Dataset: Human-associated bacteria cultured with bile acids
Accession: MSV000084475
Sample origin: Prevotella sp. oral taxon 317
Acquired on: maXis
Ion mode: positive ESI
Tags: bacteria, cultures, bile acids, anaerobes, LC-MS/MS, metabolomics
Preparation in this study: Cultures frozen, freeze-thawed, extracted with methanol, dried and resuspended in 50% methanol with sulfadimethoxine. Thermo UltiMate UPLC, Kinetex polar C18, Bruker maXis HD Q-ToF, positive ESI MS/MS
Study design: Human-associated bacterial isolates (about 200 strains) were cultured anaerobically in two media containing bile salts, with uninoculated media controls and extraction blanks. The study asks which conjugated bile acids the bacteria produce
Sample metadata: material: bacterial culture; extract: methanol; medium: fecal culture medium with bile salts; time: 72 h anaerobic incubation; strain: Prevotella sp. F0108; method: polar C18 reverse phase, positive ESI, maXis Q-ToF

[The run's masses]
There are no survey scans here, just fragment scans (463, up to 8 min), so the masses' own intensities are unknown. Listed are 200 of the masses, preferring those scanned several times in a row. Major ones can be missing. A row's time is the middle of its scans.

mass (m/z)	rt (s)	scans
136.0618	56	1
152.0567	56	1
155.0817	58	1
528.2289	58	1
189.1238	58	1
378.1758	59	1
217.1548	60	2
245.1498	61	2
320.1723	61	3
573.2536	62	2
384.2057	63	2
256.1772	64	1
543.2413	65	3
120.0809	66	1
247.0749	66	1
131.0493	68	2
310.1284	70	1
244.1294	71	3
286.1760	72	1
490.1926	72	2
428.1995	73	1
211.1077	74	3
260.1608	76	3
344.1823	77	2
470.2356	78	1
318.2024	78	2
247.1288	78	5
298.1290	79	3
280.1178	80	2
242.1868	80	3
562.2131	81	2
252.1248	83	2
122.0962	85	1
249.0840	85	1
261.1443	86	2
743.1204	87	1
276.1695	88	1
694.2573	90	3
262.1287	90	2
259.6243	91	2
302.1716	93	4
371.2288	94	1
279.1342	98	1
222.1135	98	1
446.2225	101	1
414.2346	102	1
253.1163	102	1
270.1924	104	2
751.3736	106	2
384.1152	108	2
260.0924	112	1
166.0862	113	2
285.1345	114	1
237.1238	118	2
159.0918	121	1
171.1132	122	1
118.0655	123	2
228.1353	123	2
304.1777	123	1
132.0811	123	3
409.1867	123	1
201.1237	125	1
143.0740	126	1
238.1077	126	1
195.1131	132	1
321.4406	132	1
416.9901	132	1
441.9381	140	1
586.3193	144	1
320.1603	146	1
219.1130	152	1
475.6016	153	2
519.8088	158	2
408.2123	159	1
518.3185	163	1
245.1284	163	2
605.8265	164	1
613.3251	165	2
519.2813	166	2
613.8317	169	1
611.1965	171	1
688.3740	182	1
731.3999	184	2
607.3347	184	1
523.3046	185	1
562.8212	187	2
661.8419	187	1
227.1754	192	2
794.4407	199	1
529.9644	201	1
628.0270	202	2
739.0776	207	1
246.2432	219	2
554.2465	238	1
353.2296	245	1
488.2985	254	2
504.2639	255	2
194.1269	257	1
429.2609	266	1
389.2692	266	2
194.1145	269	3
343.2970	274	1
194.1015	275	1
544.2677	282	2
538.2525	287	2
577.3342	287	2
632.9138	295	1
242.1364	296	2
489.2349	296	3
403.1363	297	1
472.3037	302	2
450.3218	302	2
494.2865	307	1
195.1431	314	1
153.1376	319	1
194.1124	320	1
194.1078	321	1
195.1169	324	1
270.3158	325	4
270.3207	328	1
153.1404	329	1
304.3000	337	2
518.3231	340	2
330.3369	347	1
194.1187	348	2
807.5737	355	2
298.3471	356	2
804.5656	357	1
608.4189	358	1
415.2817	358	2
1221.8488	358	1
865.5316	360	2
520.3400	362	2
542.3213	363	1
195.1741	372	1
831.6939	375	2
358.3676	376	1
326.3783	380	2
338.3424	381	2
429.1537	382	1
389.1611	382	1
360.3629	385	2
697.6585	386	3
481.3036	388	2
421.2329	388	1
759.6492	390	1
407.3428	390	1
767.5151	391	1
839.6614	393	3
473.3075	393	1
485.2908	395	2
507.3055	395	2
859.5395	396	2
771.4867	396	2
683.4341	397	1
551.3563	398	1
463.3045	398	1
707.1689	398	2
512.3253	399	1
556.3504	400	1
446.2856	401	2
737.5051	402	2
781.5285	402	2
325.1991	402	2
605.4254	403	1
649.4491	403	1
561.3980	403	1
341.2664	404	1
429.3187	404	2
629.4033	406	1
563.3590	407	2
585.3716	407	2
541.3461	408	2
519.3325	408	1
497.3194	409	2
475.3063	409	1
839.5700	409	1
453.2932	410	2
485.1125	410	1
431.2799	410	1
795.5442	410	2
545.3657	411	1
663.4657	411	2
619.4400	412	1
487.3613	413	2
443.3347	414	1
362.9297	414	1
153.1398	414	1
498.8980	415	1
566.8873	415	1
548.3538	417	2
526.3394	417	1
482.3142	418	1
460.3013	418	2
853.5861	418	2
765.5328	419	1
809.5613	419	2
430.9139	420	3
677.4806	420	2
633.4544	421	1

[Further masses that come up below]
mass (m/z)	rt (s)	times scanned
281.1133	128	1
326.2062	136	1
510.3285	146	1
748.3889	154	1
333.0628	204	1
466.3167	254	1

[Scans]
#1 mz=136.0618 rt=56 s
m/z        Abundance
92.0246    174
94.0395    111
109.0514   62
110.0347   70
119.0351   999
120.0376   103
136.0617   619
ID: Neutral losses: H3N (ammonia) to 119.0351, CHN (hydrogen cyanide) to 109.0514. [M+H]+ of Adenine (C5H5N5); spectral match. Nc1ncnc2[nH]cnc12. Belongs to Organoheterocyclic compounds / Imidazopyrimidines.

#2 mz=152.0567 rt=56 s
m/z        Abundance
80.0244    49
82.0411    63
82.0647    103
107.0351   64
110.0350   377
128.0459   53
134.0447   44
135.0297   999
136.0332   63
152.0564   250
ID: Level 2: guanine | C5H5N5O | [M+H]+ | Nc1nc(=O)c2[nH]cnc2[nH]1 The spectrum does not separate it from Isoguanine (Nc1nc(=O)[nH]c2nc[nH]c12). Compound class: Organoheterocyclic compounds / Imidazopyrimidines.

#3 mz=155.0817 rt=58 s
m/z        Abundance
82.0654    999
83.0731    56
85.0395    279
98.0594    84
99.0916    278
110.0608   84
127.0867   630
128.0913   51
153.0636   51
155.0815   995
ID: Losses from the precursor: CO to 127.0867. Assigned ions: 127.0867 C6H11N2O+, 110.0608 C6H8NO+, 99.0916 C5H11N2+, 98.0594 C5H8NO+, 85.0395 C3H5N2O+, 82.0654 C5H8N+. Likely Cyclo-prolylglycine, O=C1NCC(=O)N2CCCC12 or a close isomer (C7H10N2O2, [M+H]+). Confidence 0.81. Likely class: Carboxylic acids and derivatives.

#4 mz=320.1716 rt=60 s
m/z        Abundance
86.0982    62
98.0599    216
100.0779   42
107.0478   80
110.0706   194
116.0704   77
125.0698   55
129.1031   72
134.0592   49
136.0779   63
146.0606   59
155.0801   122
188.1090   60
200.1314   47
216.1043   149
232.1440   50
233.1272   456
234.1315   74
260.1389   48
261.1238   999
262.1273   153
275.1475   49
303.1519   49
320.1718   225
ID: Assigned ions: 261.1238 C14H17N2O3+, 98.0599 C5H8NO+. [M+H]+ of C15H21N5O3; a weak lead is N=C(N)NCCCC1NC(=O)C(Cc2ccc(O)cc2)NC1=O or something close to it. Confidence 0.68.

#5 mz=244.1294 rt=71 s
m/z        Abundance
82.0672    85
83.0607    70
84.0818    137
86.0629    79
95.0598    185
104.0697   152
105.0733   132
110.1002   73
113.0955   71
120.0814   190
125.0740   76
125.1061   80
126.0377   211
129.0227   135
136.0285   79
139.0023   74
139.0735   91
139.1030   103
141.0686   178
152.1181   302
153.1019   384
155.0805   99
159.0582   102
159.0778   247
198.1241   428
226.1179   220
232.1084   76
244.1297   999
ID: Losses from the precursor: H2O to 226.1179, CH2O2 to 198.1241. Assigned ions: 226.1179 C10H16N3O3+, 198.1241 C9H16N3O2+, 153.1019 C8H13N2O+, 152.1181 C8H14N3+, 120.0814 C8H10N+, 95.0598 C5H7N2+. C10H18N3O4+; most likely C10H17N3O4 as [M+H]+. No structure assigned.

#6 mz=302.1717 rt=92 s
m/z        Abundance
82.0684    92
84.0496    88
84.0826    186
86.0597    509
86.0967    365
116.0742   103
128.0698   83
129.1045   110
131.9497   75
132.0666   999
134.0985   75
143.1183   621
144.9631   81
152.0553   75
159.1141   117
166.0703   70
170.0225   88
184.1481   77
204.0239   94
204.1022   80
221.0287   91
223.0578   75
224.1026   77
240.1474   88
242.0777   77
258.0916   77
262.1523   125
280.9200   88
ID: C13H24N3O5+; most likely C13H23N3O5 as [M+H]+. No structure assigned. This scan alone may not settle the call. Confidence 0.72.
Chance of each structure for C13H23N3O5 [M+H]+: CC(C)CC(NC(=O)CN)C(=O)N1CC(O)CC1C(=O)O (15%); CCC(C)C(NC(=O)CN)C(=O)N1CC(O)CC1C(=O)O (in silico) (3%); CC(C)CC(N)C(=O)NCC(=O)N1CC(O)CC1C(=O)O (in silico) (3%); none of these (79%)

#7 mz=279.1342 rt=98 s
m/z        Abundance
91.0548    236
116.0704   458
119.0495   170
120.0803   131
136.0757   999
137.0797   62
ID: [M+H]+ of C14H18N2O4: tyrosyl-proline, NC(Cc1ccc(O)cc1)C(=O)N1CCCC1C(=O)O, or an isomer much like it. Confidence 0.94. Likely class: Carboxylic acids and derivatives.

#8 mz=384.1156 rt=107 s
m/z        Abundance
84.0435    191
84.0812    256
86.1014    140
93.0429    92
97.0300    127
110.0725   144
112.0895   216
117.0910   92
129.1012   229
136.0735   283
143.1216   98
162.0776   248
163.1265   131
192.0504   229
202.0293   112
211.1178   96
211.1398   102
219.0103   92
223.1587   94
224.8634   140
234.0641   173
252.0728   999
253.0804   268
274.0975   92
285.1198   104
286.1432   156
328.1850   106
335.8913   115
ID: Losses from the precursor: C5H8O4 to 252.0728. Fragment formulas: 285.1198 C11H17N4O5+, 252.0728 C9H10N5O4+, 192.0504 C6H10NO6+, 162.0776 C7H8N5+, 117.0910 C6H13O2+, 84.0812 C5H10N+. Likely S-N6-succinyladenosine, O=C(O)CC(Nc1ncnc2c1ncn2C1OC(CO)C(O)C1O)C(=O)O or a close isomer (C14H17N5O8, [M+H]+). Confidence 0.76.
Chance of each structure for C14H17N5O8 [M+H]+: S-N6-succinyladenosine, O=C(O)CC(Nc1ncnc2c1ncn2C1OC(CO)C(O)C1O)C(=O)O (49%); Nc1nc2c(c(=O)[nH]1)n(CC=CC(=O)O)c(=O)n2C1OC(CO)C(O)C1O (6%); none of these (45%)

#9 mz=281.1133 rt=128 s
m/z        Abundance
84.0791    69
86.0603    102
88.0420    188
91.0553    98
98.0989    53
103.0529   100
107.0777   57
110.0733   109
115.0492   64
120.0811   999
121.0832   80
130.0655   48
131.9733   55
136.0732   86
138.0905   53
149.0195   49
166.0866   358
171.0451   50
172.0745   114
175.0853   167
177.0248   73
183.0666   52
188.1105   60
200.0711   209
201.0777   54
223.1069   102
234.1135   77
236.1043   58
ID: Assigned ions: 223.1069 C11H15N2O3+, 200.0711 C12H10NO2+, 166.0866 C9H12NO2+, 138.0905 C8H12NO+, 120.0811 C8H10N+, 86.0603 C4H8NO+. [M+H]+ of C13H16N2O5; a weak lead is Asp-Phe, NC(CC(=O)O)C(=O)NC(Cc1ccccc1)C(=O)O or something close to it. Confidence 0.58. Likely class: Carboxylic acids and derivatives.

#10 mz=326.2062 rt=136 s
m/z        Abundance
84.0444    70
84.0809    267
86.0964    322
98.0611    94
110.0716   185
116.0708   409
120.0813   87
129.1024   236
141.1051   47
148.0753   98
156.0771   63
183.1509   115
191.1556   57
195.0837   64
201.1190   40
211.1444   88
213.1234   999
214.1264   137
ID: Assigned ions: 213.1234 C10H17N2O3+, 116.0708 C5H10NO2+, 86.0964 C5H12N+, 84.0809 C5H10N+. [M+H]+ of C16H27N3O4; a weak lead is Ile-Pro-Pro, CCC(C)C(N)C(=O)N1CCCC1C(=O)N1CCCC1C(=O)O or something close to it. Confidence 0.51. Likely class: Polypeptides.

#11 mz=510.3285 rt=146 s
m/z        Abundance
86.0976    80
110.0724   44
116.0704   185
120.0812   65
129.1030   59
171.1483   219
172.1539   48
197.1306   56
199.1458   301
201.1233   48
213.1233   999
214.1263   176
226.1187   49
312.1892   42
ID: Fragments: 213.1233 C10H17N2O3+, 120.0812 C8H10N+, 116.0704 C5H10NO2+. Likely CC(C)C(N)C(=O)NC(C(=O)NC(C(=O)N1CCCC1C(=O)N1CCCC1C(=O)O)C(C)C)C(C)C or a close isomer (C25H43N5O6, [M+H]+). Confidence 0.74. Likely class: Polypeptides.

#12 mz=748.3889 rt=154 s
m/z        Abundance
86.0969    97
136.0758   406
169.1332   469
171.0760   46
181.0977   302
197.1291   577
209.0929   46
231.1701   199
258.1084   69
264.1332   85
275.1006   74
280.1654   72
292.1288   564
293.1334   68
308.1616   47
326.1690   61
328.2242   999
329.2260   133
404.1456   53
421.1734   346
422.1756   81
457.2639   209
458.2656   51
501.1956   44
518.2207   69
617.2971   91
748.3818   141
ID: [M+H]+ of C35H53N7O11; a weak lead is CC(C)CC(NC(=O)C(NC(=O)C1CCCN1C(=O)C(CCC(=O)O)NC(=O)C(CCC(N)=O)NC(=O)C(N)Cc1ccc(O)cc1)C(C)C)C(=O)O or something close to it. Confidence 0.52. Likely class: Carboxylic acids and derivatives.
Chance of each structure for C35H53N7O11 [M+H]+: CC(C)CC(NC(=O)C(NC(=O)C1CCCN1C(=O)C(CCC(=O)O)NC(=O)C(CCC(N)=O)NC(=O)C(N)Cc1ccc(O)cc1)C(C)C)C(=O)O (37%); none of these (63%)

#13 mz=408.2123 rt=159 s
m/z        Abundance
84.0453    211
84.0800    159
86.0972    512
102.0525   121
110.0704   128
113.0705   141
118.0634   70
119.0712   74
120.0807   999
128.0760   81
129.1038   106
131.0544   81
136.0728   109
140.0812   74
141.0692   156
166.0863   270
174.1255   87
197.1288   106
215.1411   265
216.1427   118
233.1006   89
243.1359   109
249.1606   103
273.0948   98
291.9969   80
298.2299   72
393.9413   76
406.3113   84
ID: Peaks explained: 166.0863 C9H12NO2+, 141.0692 C11H9+, 120.0807 C8H10N+, 86.0972 C5H12N+, 84.0800 C5H10N+, 84.0453 C4H6NO+. [M+H]+ of C20H29N3O6; a weak lead is Glu-Ile-Phe, CCC(C)C(NC(=O)C(N)CCC(=O)O)C(=O)NC(Cc1ccccc1)C(=O)O or something close to it. Confidence 0.50.
Chance of each structure for C20H29N3O6 [M+H]+: Glu-Ile-Phe, CCC(C)C(NC(=O)C(N)CCC(=O)O)C(=O)NC(Cc1ccccc1)C(=O)O (23%); Glu-Leu-Phe, CC(C)CC(NC(=O)C(N)CCC(=O)O)C(=O)NC(Cc1ccccc1)C(=O)O (14%); Leu-Glu-Phe, CC(C)CC(N)C(=O)NC(CCC(=O)O)C(=O)NC(Cc1ccccc1)C(=O)O (8%); Ile-Glu-Phe, CCC(C)C(N)C(=O)NC(CCC(=O)O)C(=O)NC(Cc1ccccc1)C(=O)O (3%); none of these (52%)

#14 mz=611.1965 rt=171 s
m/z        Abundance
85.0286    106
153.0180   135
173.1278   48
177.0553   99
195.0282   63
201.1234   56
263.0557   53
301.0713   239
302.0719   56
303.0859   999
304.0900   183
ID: Assigned ions: 303.0859 C16H15O6+, 301.0713 C16H13O6+, 195.0282 C9H7O5+, 177.0553 C10H9O3+, 153.0180 C7H5O4+, 85.0286 C4H5O2+. [M+H]+ of C28H34O15; a weak lead is Hesperidin, COc1ccc(C2CC(=O)c3c(O)cc(OC4OC(COC5OC(C)C(O)C(O)C5O)C(O)C(O)C4O)cc3O2)cc1O or something close to it. Confidence 0.51. Likely class: Flavonoids.

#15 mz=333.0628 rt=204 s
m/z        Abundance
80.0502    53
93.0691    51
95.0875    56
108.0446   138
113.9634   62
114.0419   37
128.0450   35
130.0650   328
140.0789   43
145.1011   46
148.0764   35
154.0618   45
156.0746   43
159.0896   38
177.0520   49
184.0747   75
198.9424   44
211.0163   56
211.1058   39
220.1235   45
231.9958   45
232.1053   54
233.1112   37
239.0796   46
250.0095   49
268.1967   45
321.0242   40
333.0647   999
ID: [M+Na]+ of C12H14N4O4S; best candidate, uncertain: Sulfadimethoxine, COc1cc(NS(=O)(=O)c2ccc(N)cc2)nc(OC)n1. Another ion of the same compound would help confirm this. Confidence 0.53.

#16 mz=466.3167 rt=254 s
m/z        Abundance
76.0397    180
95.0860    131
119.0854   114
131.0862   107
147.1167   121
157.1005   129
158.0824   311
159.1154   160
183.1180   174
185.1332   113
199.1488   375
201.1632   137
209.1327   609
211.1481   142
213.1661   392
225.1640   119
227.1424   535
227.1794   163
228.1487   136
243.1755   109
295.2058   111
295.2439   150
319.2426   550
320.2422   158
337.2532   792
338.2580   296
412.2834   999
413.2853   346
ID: [M+H]+ of C26H43NO6, probably glycocholic acid, CC(CCC(=O)NCC(=O)O)C1CCC2C3C(O)CC4CC(O)CCC4(C)C3CC(O)C12C. Confidence 0.88. Likely class: Steroids and steroid derivatives.
Chance of each structure for C26H43NO6 [M+H]+: glycocholic acid, CC(CCC(=O)NCC(=O)O)C1CCC2C3C(O)CC4CC(O)CCC4(C)C3CC(O)C12C (88%); none of these (12%)

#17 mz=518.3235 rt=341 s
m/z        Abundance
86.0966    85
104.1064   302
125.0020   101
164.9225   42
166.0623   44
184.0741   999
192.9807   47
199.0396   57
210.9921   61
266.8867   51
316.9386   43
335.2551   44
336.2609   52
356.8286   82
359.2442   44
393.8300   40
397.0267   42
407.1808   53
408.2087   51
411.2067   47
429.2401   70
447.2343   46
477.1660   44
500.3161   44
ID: Assigned ions: 184.0741 C5H15NO4P+, 104.1064 C5H14NO+. [M+H]+ of LPC 18:3, C26H48NO7P (rule-based lipid annotation).

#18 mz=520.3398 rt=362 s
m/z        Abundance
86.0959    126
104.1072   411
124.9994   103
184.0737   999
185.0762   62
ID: [M+H]+ of LPC 18:2, C26H50NO7P (rule-based lipid annotation).

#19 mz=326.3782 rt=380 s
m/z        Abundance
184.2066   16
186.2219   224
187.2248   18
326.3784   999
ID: [M]+ of C22H48N: Didecyl-dimethylammonium, CCCCCCCCCC[N+](C)(C)CCCCCCCCCC, or an isomer much like it. Confidence 0.96. Likely class: Organonitrogen compounds.

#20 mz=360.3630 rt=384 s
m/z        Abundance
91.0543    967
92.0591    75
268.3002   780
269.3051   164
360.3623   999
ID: Likely Cetalkonium, CCCCCCCCCCCCCCCC[N+](C)(C)Cc1ccccc1 or a close isomer (C25H46N, [M]+). Confidence 0.75. Likely class: Benzene and substituted derivatives. This scan alone may not settle the call.
Chance of each structure for C25H46N [M]+: Cetalkonium, CCCCCCCCCCCCCCCC[N+](C)(C)Cc1ccccc1 (27%); none of these (73%)

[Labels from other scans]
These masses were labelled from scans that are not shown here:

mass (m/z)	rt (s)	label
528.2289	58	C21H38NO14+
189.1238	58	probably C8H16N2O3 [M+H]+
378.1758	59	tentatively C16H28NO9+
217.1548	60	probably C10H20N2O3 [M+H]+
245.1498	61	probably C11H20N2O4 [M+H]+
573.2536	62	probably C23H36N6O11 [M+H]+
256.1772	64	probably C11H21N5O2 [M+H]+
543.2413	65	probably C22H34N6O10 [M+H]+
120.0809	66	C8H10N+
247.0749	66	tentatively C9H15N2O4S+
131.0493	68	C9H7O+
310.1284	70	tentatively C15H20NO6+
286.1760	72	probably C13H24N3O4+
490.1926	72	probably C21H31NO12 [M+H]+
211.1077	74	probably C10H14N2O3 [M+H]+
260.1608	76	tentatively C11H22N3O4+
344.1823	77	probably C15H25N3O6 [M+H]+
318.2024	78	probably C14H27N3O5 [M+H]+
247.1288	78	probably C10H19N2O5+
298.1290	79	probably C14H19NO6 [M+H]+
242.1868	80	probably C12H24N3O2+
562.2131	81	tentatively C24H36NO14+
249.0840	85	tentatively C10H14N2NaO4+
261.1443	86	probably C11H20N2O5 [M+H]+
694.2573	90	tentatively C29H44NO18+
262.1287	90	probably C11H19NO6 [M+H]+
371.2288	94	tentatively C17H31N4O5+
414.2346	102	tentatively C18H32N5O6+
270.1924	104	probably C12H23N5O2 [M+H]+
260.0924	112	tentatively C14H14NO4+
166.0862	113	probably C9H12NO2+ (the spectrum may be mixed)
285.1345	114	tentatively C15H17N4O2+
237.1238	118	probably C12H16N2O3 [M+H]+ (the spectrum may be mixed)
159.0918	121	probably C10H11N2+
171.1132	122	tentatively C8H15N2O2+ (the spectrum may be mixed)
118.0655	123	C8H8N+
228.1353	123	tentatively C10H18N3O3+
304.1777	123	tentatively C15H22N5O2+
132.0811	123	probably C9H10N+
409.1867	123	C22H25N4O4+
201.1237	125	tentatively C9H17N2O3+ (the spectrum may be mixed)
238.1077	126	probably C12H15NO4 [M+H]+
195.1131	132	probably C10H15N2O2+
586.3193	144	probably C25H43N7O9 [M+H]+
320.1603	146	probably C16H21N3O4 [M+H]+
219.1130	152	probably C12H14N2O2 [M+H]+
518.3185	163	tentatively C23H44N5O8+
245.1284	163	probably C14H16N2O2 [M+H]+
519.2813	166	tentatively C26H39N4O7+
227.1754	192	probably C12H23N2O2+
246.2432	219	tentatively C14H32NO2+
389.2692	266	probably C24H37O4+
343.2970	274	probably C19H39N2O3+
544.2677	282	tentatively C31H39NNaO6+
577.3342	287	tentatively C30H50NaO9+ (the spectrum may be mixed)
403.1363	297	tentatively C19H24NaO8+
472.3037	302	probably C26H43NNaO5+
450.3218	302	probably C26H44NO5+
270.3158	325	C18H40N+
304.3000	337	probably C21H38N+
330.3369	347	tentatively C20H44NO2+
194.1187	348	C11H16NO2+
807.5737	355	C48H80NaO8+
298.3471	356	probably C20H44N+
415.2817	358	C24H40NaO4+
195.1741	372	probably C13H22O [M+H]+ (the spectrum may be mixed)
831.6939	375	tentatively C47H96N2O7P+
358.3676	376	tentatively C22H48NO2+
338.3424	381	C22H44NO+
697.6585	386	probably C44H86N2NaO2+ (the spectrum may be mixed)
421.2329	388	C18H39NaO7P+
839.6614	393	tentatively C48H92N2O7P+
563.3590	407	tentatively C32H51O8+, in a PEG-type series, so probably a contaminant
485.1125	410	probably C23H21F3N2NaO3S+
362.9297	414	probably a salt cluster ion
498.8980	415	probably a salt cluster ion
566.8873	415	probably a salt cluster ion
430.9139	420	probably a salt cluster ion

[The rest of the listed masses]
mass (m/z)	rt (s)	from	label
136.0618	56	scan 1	putatively Adenine, C5H5N5 [M+H]+
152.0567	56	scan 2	putatively guanine or an isomer, C5H5N5O [M+H]+
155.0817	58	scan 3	likely Cyclo-prolylglycine or an isomer, C7H10N2O2 [M+H]+
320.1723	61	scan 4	tentatively N=C(N)NCCCC1NC(=O)C(Cc2ccc(O)cc2)NC1=O or an isomer, C15H21N5O3 [M+H]+
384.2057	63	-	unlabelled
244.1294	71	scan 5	probably C10H17N3O4 [M+H]+
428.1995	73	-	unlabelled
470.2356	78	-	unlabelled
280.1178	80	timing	probably [M+H-H2O]+ of the molecule that gives 298.1290 (C14H19NO6)
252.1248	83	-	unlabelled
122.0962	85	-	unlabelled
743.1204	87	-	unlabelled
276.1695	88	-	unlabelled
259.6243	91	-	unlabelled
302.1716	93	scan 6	probably C13H23N3O5 [M+H]+
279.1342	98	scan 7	tyrosyl-proline or an isomer, C14H18N2O4 [M+H]+
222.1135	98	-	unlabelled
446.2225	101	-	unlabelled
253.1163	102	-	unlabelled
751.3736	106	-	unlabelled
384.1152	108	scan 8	likely S-N6-succinyladenosine or an isomer, C14H17N5O8 [M+H]+
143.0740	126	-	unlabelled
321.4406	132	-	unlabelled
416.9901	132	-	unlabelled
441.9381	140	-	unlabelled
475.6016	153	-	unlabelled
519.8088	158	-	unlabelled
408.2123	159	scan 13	tentatively Glu-Ile-Phe or an isomer, C20H29N3O6 [M+H]+
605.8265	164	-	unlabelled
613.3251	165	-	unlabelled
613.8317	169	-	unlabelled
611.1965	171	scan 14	tentatively Hesperidin or an isomer, C28H34O15 [M+H]+
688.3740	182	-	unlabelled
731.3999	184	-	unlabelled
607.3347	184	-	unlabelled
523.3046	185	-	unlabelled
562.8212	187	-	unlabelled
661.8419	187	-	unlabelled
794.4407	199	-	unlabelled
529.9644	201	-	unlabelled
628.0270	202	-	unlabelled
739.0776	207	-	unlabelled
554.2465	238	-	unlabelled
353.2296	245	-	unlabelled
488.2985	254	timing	probably [M+Na]+ of the molecule that gives 466.3167 (likely glycocholic acid)
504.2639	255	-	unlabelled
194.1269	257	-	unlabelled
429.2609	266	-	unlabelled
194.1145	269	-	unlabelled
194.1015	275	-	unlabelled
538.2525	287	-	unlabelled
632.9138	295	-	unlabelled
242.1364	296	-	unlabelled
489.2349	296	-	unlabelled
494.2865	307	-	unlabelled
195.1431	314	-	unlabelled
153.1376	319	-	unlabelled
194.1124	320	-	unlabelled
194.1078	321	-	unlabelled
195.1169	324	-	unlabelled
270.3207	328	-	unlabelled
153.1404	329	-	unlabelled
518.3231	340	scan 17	LPC 18:3, C26H48NO7P [M+H]+
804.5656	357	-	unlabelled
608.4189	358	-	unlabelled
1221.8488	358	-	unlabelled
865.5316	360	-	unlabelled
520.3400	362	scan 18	LPC 18:2, C26H50NO7P [M+H]+
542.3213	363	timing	probably [M+Na]+ of the molecule that gives 520.3400 (LPC 18:2)
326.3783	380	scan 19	Didecyl-dimethylammonium or an isomer, C22H48N [M]+, usually a lab contaminant
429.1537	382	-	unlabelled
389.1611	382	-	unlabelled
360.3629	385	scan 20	likely Cetalkonium or an isomer, C25H46N [M]+, usually a lab contaminant
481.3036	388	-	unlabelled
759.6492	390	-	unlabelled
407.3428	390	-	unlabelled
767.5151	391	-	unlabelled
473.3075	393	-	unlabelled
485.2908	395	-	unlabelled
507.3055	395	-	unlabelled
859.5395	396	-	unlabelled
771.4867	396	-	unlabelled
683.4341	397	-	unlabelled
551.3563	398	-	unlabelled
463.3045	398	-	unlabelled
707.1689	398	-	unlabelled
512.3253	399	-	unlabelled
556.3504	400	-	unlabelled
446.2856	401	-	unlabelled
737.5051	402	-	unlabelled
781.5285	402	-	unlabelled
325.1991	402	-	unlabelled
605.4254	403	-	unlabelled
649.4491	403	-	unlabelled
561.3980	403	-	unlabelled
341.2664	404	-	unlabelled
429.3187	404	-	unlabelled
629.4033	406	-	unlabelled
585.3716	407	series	likely an ethoxylated polymer, in a series 44.026 Da apart in neutral mass
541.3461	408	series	likely an ethoxylated polymer, in a series 44.026 Da apart in neutral mass
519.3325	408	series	likely an ethoxylated polymer, in a series 44.026 Da apart in neutral mass
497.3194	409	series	likely an ethoxylated polymer, in a series 44.026 Da apart in neutral mass
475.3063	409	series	likely an ethoxylated polymer, in a series 44.026 Da apart in neutral mass
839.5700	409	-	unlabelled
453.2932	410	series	likely an ethoxylated polymer, in a series 44.026 Da apart in neutral mass
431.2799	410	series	likely an ethoxylated polymer, in a series 44.026 Da apart in neutral mass
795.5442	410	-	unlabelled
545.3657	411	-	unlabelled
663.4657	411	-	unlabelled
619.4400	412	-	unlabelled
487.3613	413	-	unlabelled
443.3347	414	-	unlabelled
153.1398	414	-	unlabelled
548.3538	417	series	likely an ethoxylated polymer, in a series 44.026 Da apart in neutral mass
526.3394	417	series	likely an ethoxylated polymer, in a series 44.026 Da apart in neutral mass
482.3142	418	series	likely an ethoxylated polymer, in a series 44.026 Da apart in neutral mass
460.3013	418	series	likely an ethoxylated polymer, in a series 44.026 Da apart in neutral mass
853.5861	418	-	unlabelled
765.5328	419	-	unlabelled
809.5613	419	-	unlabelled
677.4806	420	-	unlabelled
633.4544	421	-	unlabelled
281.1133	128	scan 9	tentatively Asp-Phe or an isomer, C13H16N2O5 [M+H]+
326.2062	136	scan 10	tentatively Ile-Pro-Pro or an isomer, C16H27N3O4 [M+H]+
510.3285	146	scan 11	likely CC(C)C(N)C(=O)NC(C(=O)NC(C(=O)N1CCCC1C(=O)N1CCCC1C(=O)O)C(C)C)C(C)C or an isomer, C25H43N5O6 [M+H]+
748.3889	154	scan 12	tentatively CC(C)CC(NC(=O)C(NC(=O)C1CCCN1C(=O)C(CCC(=O)O)NC(=O)C(CCC(N)=O)NC(=O)C(N)Cc1ccc(O)cc1)C(C)C)C(=O)O or an isomer, C35H53N7O11 [M+H]+
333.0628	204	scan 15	tentatively Sulfadimethoxine, C12H14N4O4S [M+Na]+, often an added standard
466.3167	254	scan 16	likely glycocholic acid, C26H43NO6 [M+H]+

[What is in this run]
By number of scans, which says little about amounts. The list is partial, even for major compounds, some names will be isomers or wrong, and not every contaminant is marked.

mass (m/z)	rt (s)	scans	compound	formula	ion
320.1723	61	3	tentatively N=C(N)NCCCC1NC(=O)C(Cc2ccc(O)cc2)NC1=O or an isomer	C15H21N5O3	[M+H]+
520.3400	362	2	LPC 18:2	C26H50NO7P	[M+H]+
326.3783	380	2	Didecyl-dimethylammonium or an isomer, usually a lab contaminant	C22H48N	[M]+
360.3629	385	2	likely Cetalkonium or an isomer, usually a lab contaminant	C25H46N	[M]+
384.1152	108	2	likely S-N6-succinyladenosine or an isomer	C14H17N5O8	[M+H]+
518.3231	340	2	LPC 18:3	C26H48NO7P	[M+H]+
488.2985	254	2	likely glycocholic acid	C26H43NO6	probably [M+Na]+
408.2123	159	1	tentatively Glu-Ile-Phe or an isomer	C20H29N3O6	[M+H]+
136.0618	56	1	putatively Adenine	C5H5N5	[M+H]+
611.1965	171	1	tentatively Hesperidin or an isomer	C28H34O15	[M+H]+
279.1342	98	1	tyrosyl-proline or an isomer	C14H18N2O4	[M+H]+
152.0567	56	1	putatively guanine or an isomer	C5H5N5O	[M+H]+
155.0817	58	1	likely Cyclo-prolylglycine or an isomer	C7H10N2O2	[M+H]+
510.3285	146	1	likely CC(C)C(N)C(=O)NC(C(=O)NC(C(=O)N1CCCC1C(=O)N1CCCC1C(=O)O)C(C)C)C(C)C or an isomer	C25H43N5O6	[M+H]+
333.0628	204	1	tentatively Sulfadimethoxine, often an added standard	C12H14N4O4S	[M+Na]+
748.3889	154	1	tentatively CC(C)CC(NC(=O)C(NC(=O)C1CCCN1C(=O)C(CCC(=O)O)NC(=O)C(CCC(N)=O)NC(=O)C(N)Cc1ccc(O)cc1)C(C)C)C(=O)O or an isomer	C35H53N7O11	[M+H]+
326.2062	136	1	tentatively Ile-Pro-Pro or an isomer	C16H27N3O4	[M+H]+
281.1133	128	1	tentatively Asp-Phe or an isomer	C13H16N2O5	[M+H]+